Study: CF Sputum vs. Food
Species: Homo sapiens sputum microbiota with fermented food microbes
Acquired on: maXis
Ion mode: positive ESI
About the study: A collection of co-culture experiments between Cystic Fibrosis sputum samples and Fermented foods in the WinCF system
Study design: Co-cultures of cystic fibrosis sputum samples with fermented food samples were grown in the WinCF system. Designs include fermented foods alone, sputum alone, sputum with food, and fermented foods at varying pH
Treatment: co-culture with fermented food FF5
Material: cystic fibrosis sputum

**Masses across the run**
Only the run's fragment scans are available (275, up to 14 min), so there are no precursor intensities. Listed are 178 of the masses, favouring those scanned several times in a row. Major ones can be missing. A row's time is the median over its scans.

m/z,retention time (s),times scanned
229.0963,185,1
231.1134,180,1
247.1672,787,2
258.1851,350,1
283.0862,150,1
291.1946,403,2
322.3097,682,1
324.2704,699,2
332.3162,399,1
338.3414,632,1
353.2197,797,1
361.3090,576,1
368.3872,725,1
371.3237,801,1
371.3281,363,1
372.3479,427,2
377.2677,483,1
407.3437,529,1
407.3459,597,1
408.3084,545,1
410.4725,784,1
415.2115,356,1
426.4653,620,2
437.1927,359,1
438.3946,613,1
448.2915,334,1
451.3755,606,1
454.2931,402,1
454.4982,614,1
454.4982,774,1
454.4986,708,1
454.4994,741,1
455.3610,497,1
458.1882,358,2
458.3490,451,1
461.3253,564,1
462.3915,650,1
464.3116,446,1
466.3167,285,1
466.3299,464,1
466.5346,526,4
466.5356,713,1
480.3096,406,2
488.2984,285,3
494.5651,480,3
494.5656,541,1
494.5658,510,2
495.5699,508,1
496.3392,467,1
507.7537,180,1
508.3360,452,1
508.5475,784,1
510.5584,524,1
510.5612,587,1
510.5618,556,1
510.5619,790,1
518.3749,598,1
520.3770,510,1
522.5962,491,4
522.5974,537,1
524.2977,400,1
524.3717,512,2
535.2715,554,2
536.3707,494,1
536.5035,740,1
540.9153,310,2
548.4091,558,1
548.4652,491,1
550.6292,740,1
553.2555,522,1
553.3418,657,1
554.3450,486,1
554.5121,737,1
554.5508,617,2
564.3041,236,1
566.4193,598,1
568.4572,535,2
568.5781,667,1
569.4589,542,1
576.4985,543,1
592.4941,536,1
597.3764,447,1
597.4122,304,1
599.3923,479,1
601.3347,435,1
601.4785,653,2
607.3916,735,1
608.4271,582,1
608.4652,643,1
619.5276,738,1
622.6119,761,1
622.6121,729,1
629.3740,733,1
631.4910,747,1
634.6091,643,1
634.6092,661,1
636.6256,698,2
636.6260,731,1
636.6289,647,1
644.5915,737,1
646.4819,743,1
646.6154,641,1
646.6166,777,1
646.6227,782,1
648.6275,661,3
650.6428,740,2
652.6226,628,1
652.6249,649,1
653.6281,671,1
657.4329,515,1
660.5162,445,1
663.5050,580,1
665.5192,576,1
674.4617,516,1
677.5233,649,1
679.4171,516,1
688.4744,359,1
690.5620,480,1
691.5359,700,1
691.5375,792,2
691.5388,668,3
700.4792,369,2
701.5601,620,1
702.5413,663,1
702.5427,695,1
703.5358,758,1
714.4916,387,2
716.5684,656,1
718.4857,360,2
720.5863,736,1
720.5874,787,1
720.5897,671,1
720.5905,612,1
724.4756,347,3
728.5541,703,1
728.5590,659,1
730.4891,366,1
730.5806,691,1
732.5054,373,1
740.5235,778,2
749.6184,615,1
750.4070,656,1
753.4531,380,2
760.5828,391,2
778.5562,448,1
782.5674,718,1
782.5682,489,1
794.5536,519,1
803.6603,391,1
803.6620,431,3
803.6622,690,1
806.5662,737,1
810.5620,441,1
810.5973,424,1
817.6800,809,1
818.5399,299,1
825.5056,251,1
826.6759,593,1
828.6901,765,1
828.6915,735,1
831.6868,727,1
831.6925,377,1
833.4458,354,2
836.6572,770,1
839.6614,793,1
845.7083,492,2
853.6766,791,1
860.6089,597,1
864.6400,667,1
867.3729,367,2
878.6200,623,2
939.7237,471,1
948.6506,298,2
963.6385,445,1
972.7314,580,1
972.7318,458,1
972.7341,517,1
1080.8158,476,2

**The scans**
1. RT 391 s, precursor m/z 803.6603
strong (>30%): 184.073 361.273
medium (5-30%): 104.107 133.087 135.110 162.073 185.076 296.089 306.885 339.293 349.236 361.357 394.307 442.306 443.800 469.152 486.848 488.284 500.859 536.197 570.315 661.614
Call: Tentatively the lipid SM 40:0;O4 (C45H93N2O8P, [M+H-H2O]+). This scan alone may not settle the call.
Peak formulas, by exact mass:
m/z 104.107 C5H14NO+
m/z 296.089 C10H19NO7P+
m/z 361.273 C23H37O3+
m/z 361.357 C24H45N2+
m/z 394.307 C20H45NO4P+
m/z 661.614 C43H81O4+

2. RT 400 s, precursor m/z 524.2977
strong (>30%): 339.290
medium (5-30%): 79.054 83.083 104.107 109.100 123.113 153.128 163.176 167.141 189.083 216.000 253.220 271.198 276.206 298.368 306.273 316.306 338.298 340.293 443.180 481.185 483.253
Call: Tentatively the lipid LPS 18:1 (C24H46NO9P, [M+H]+).

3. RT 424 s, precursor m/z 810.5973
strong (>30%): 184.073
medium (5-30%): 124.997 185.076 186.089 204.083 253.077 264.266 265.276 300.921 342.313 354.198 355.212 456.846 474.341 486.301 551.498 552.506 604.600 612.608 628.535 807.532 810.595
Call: phosphatidylcholine; PC 38:4; C46H84NO8P; [M+H]+.
Peak formulas, by exact mass:
m/z 186.089 C5H17NO4P+
m/z 486.301 C25H45NO6P+
m/z 612.608 C42H78NO+
m/z 810.595 C46H85NO8P+ precursor

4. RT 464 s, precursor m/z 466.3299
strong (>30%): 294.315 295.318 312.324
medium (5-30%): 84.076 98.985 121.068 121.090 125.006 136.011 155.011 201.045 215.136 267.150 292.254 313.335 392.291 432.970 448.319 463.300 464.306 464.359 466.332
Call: Probably LPE O-18:1, C23H48NO6P, as [M+H]+.

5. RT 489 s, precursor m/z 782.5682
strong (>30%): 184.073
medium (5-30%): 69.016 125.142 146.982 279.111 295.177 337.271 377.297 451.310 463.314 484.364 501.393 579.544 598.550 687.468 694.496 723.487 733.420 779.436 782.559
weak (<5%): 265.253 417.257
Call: Probably PC 36:4, C44H80NO8P, as [M+H]+.
Peak formulas, by exact mass:
m/z 265.253 C18H33O+
m/z 501.393 C32H53O4+
m/z 694.496 C43H69NO4P+

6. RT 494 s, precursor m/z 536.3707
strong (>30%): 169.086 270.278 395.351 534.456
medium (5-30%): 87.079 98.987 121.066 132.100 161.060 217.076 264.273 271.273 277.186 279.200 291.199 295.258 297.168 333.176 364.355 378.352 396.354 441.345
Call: Lipid: LPE 22:1 (C27H54NO7P, [M+H]+). Double-bond position and branching are not determined.
Peak formulas, by exact mass:
m/z 121.066 C8H9O+
m/z 161.060 C10H9O2+
m/z 169.086 C9H13O3+
m/z 291.199 C21H25N+•
m/z 395.351 C25H47O3+

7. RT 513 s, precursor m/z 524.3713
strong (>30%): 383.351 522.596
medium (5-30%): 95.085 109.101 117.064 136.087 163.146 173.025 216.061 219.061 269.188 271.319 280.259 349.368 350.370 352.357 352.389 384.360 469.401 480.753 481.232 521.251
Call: Lipid: LPE 21:0 (C26H54NO7P, [M+H]+).
Peak formulas, by exact mass:
m/z 95.085 C7H11+
m/z 109.101 C8H13+
m/z 269.188 C12H30O4P+
m/z 352.357 C23H46NO+
m/z 383.351 C24H47O3+

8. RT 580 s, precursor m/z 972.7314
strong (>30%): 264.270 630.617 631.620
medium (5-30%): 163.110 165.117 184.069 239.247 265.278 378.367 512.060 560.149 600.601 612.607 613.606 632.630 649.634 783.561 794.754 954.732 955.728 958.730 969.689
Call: Probably Hex2Cer 42:2;O2, C54H101NO13, as [M+H]+. This scan alone may not settle the call.
Peak formulas, by exact mass:
m/z 264.270 C18H34N+
m/z 630.617 C42H80NO2+
m/z 783.561 C44H79O11+

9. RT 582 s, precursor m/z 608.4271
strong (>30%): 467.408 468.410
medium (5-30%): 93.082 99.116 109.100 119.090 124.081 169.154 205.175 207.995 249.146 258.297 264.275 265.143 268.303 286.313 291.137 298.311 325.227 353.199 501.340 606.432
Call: PE 26:0, C31H62NO8P, [M+H]+; phosphatidylethanolamine by its class-specific fragments. Only the total of carbons and double bonds is known.
Peak formulas, by exact mass:
m/z 99.116 C7H15+
m/z 265.143 C15H21O4+
m/z 291.137 C13H24O5P+
m/z 298.311 C19H40NO+
m/z 467.408 C29H55O4+

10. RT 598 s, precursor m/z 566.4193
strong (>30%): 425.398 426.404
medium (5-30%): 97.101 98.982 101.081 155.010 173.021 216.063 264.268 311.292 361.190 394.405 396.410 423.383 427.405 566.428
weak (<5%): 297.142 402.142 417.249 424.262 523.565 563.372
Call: [M+H]+ of LPE 24:0, C29H60NO7P (rule-based lipid annotation).
Peak formulas, by exact mass:
m/z 97.101 C7H13+
m/z 155.010 C3H8O5P+
m/z 173.021 C3H10O6P+
m/z 216.063 C5H15NO6P+
m/z 264.268 C18H34N+
m/z 394.405 C26H52NO+
m/z 423.383 C27H51O3+
m/z 425.398 C27H53O3+

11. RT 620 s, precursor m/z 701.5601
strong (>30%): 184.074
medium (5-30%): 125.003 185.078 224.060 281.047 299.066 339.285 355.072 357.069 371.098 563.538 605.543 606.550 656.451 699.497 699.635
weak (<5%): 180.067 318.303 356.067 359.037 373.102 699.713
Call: Fragments are those of a sphingomyelin. Mass fits SM 34:2;O2, C39H77N2O6P, as [M+H]+.
Peak formulas, by exact mass:
m/z 180.067 C9H10NO3+
m/z 563.538 C37H71O3+

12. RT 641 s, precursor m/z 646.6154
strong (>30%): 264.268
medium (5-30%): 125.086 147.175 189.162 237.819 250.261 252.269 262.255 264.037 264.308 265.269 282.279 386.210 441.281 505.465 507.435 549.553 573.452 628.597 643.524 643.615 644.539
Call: [M+H]+ of Cer 18:1;O2/24:2, C42H79NO3 (rule-based lipid annotation).
Peak formulas, by exact mass:
m/z 252.269 C17H34N+
m/z 264.268 C18H34N+
m/z 282.279 C18H36NO+
m/z 505.465 C33H61O3+

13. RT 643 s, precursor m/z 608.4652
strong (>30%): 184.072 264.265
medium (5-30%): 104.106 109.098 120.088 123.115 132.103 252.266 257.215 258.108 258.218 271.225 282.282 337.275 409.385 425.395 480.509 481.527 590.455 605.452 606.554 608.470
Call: Level 3: LPC 24:0 | C32H66NO7P | [M+H]+.
Peak formulas, by exact mass:
m/z 132.103 C6H14NO2+
m/z 257.215 C18H27N+•
m/z 409.385 C30H49+
m/z 590.455 C32H65NO6P+ (loss of H2O)
m/z 608.470 C32H67NO7P+ precursor

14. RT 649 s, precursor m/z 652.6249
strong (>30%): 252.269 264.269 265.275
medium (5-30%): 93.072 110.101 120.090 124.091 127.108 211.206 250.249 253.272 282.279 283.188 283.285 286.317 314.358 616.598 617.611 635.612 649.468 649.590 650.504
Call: Probably Cer 41:1;O3, C41H81NO4, as [M+H]+.
Peak formulas, by exact mass:
m/z 211.206 C14H27O+
m/z 252.269 C17H34N+
m/z 264.269 C18H34N+
m/z 282.279 C18H36NO+

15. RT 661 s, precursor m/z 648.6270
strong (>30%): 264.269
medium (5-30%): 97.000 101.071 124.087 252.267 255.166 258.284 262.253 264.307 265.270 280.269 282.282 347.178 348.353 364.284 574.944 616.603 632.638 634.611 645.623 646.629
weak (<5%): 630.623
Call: ceramide; Cer 18:1;O2/24:1; C42H81NO3; [M+H]+.
Peak formulas, by exact mass:
m/z 262.253 C18H32N+
m/z 264.269 C18H34N+
m/z 616.603 C41H78NO2+ (loss of CH4O)
m/z 634.611 C41H80NO3+ (loss of CH2)

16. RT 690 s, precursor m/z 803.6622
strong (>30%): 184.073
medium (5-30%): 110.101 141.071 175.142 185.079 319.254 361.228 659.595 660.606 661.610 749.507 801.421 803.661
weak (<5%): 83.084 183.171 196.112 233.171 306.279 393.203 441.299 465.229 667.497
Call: Tentatively the lipid SM 40:1;O3 (C45H91N2O7P, [M+H]+).
Peak formulas, by exact mass:
m/z 196.112 C14H14N+
m/z 306.279 C20H36NO+
m/z 660.606 C39H83NO4P+
m/z 803.661 C45H92N2O7P+ precursor

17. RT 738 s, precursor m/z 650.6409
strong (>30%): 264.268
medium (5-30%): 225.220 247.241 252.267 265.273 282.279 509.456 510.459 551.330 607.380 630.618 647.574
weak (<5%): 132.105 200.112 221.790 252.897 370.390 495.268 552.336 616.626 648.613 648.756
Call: [M+H]+ of Cer 18:1;O2/24:0, C42H83NO3 (rule-based lipid annotation).
Peak formulas, by exact mass:
m/z 247.241 C18H31+
m/z 282.279 C18H36NO+

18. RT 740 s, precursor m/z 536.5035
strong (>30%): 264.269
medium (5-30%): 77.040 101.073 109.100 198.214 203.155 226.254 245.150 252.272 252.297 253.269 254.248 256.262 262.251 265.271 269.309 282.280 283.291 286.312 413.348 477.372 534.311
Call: Level 3: Cer 18:1;O2/16:1 | C34H65NO3 | [M+H]+.
Peak formulas, by exact mass:
m/z 77.040 C6H5+
m/z 226.254 C15H32N+
m/z 254.248 C16H32NO+
m/z 264.269 C18H34N+
m/z 282.280 C18H36NO+
m/z 286.312 C18H40NO+

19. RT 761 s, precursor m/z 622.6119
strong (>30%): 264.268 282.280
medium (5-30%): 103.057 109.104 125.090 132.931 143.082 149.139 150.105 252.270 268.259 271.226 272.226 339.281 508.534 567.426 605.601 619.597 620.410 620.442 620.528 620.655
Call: [M+H]+ of Cer 18:1;O2/22:0, C40H79NO3 (rule-based lipid annotation).
Peak formulas, by exact mass:
m/z 150.105 C10H14O+•
m/z 252.270 C17H34N+
m/z 264.268 C18H34N+
m/z 271.226 C16H31O3+
m/z 282.280 C18H36NO+

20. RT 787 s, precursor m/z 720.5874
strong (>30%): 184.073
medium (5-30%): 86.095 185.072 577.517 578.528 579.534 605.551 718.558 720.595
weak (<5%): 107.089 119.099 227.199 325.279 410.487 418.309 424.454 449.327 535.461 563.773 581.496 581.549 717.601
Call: ether phosphatidylcholine; PC O-32:0; C40H82NO7P; [M+H]+.
Peak formulas, by exact mass:
m/z 418.309 C22H45NO4P+
m/z 578.528 C33H73NO4P+
m/z 579.534 C37H71O4+
m/z 581.549 C37H73O4+
m/z 605.551 C39H73O4+
m/z 720.595 C40H83NO7P+ precursor

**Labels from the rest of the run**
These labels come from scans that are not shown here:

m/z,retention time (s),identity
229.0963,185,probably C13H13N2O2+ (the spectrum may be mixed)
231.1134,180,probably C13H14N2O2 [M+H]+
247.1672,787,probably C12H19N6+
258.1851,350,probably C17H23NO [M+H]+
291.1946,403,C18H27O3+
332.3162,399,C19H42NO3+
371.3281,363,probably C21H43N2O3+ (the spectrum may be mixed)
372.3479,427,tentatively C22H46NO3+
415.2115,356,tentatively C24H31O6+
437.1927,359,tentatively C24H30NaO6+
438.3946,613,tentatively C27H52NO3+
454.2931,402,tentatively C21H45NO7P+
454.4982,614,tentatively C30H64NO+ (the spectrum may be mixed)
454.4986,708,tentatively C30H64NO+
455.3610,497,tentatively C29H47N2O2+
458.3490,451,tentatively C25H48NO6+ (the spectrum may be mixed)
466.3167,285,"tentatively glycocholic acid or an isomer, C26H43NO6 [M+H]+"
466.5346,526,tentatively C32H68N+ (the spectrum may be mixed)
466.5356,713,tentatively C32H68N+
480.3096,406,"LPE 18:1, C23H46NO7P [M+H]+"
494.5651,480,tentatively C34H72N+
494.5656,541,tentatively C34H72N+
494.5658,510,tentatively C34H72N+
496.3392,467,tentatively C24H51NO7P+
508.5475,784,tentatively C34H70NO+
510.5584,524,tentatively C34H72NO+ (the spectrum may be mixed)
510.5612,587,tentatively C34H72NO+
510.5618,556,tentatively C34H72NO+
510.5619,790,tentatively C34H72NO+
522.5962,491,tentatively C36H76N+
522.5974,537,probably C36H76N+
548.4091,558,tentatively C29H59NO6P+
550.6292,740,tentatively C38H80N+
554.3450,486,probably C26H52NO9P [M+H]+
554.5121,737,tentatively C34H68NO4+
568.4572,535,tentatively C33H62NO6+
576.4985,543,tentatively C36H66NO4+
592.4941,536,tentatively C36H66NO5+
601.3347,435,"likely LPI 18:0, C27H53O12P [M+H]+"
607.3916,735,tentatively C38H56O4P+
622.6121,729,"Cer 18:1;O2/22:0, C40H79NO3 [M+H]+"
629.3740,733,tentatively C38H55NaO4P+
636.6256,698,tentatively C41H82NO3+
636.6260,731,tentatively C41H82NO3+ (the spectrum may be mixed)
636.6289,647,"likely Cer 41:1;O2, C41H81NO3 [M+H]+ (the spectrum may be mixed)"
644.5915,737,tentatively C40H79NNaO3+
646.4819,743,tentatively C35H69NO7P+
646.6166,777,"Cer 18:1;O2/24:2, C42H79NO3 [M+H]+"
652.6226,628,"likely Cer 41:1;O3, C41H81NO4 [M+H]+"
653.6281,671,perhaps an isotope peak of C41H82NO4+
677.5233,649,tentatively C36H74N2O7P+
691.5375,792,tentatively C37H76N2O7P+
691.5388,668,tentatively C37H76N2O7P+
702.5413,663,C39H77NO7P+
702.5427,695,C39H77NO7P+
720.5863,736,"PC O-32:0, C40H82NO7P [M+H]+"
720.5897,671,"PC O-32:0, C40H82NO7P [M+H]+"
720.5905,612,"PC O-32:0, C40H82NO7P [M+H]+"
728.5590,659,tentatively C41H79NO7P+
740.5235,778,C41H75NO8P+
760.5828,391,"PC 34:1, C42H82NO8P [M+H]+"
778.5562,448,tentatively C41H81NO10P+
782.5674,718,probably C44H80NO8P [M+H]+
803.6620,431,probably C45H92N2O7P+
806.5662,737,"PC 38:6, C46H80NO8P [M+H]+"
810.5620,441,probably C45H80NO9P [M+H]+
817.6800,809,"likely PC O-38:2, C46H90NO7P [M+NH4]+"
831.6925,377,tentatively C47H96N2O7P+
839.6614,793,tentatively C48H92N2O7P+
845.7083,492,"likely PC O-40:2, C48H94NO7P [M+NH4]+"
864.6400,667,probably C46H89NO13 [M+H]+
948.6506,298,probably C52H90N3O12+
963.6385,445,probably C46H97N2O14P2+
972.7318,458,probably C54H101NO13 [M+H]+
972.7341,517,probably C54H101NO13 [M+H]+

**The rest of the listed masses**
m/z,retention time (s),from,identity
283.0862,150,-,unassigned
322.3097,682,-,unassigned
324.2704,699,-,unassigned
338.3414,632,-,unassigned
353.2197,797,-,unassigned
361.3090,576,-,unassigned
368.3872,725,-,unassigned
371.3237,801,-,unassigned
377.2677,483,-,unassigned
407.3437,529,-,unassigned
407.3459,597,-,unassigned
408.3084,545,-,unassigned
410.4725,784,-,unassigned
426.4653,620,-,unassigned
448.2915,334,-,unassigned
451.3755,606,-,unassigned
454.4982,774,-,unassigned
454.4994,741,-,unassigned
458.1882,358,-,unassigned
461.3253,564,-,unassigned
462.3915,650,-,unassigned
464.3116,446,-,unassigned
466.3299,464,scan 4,"likely LPE O-18:1, C23H48NO6P [M+H]+"
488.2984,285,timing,probably [M+Na]+ of the molecule that gives 466.3167 (tentatively glycocholic acid or an isomer)
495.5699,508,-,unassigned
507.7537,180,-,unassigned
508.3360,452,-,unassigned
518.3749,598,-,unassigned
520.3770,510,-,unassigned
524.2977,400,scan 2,"tentatively LPS 18:1, C24H46NO9P [M+H]+"
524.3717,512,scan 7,"LPE 21:0, C26H54NO7P [M+H]+"
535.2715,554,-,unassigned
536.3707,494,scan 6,"LPE 22:1, C27H54NO7P [M+H]+"
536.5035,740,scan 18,"Cer 18:1;O2/16:1, C34H65NO3 [M+H]+"
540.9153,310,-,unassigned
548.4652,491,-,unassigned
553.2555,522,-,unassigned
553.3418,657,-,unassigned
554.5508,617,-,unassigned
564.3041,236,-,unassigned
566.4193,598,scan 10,"LPE 24:0, C29H60NO7P [M+H]+"
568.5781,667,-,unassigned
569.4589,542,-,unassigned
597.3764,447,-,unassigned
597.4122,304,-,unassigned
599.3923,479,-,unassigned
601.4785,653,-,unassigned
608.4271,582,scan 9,"PE 26:0, C31H62NO8P [M+H]+"
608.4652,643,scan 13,"LPC 24:0, C32H66NO7P [M+H]+"
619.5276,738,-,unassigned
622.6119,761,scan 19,"Cer 18:1;O2/22:0, C40H79NO3 [M+H]+"
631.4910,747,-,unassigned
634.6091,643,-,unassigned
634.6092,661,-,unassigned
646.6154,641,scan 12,"Cer 18:1;O2/24:2, C42H79NO3 [M+H]+"
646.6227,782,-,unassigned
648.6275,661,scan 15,"Cer 18:1;O2/24:1, C42H81NO3 [M+H]+"
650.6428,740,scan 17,"Cer 18:1;O2/24:0, C42H83NO3 [M+H]+"
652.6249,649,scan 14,"likely Cer 41:1;O3, C41H81NO4 [M+H]+"
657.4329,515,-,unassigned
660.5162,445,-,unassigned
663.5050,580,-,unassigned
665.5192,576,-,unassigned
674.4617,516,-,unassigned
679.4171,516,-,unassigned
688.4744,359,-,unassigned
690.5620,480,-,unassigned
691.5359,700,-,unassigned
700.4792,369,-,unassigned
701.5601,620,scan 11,"SM 34:2;O2, C39H77N2O6P [M+H]+"
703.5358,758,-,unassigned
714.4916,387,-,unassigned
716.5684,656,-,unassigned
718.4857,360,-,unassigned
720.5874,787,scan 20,"PC O-32:0, C40H82NO7P [M+H]+"
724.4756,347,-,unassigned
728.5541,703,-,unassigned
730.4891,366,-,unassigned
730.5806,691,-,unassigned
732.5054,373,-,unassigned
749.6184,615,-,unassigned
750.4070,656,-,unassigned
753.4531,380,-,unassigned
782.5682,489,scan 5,"likely PC 36:4, C44H80NO8P [M+H]+"
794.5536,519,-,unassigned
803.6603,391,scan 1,"tentatively SM 40:0;O4, C45H93N2O8P [M+H-H2O]+"
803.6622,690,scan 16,"tentatively SM 40:1;O3, C45H91N2O7P [M+H]+"
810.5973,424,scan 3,"PC 38:4, C46H84NO8P [M+H]+"
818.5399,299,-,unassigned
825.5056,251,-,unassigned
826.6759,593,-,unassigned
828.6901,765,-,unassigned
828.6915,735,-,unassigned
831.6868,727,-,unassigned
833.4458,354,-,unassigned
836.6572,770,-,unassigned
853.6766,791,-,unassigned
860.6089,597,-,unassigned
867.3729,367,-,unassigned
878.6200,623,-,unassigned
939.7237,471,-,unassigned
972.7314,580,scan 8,"likely Hex2Cer 42:2;O2, C54H101NO13 [M+H]+"
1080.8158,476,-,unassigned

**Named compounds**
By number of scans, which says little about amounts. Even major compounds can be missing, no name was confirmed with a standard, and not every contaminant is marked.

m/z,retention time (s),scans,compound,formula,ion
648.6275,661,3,Cer 18:1;O2/24:1,C42H81NO3,[M+H]+
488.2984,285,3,tentatively glycocholic acid or an isomer,C26H43NO6,probably [M+Na]+
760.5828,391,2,PC 34:1,C42H82NO8P,[M+H]+
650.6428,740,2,Cer 18:1;O2/24:0,C42H83NO3,[M+H]+
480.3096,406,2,LPE 18:1,C23H46NO7P,[M+H]+
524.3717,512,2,LPE 21:0,C26H54NO7P,[M+H]+
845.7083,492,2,likely PC O-40:2,C48H94NO7P,[M+NH4]+
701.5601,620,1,SM 34:2;O2,C39H77N2O6P,[M+H]+
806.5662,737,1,PC 38:6,C46H80NO8P,[M+H]+
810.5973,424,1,PC 38:4,C46H84NO8P,[M+H]+
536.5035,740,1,Cer 18:1;O2/16:1,C34H65NO3,[M+H]+
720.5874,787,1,PC O-32:0,C40H82NO7P,[M+H]+
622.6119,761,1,Cer 18:1;O2/22:0,C40H79NO3,[M+H]+
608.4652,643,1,LPC 24:0,C32H66NO7P,[M+H]+
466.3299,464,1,likely LPE O-18:1,C23H48NO6P,[M+H]+
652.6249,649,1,likely Cer 41:1;O3,C41H81NO4,[M+H]+
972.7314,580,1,likely Hex2Cer 42:2;O2,C54H101NO13,[M+H]+
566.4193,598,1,LPE 24:0,C29H60NO7P,[M+H]+
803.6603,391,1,tentatively SM 40:0;O4,C45H93N2O8P,[M+H-H2O]+
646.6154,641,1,Cer 18:1;O2/24:2,C42H79NO3,[M+H]+
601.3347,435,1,likely LPI 18:0,C27H53O12P,[M+H]+
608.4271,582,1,PE 26:0,C31H62NO8P,[M+H]+
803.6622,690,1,tentatively SM 40:1;O3,C45H91N2O7P,[M+H]+
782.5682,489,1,likely PC 36:4,C44H80NO8P,[M+H]+
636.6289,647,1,likely Cer 41:1;O2 (the spectrum may be mixed),C41H81NO3,[M+H]+
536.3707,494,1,LPE 22:1,C27H54NO7P,[M+H]+
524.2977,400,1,tentatively LPS 18:1,C24H46NO9P,[M+H]+
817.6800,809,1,likely PC O-38:2,C46H90NO7P,[M+NH4]+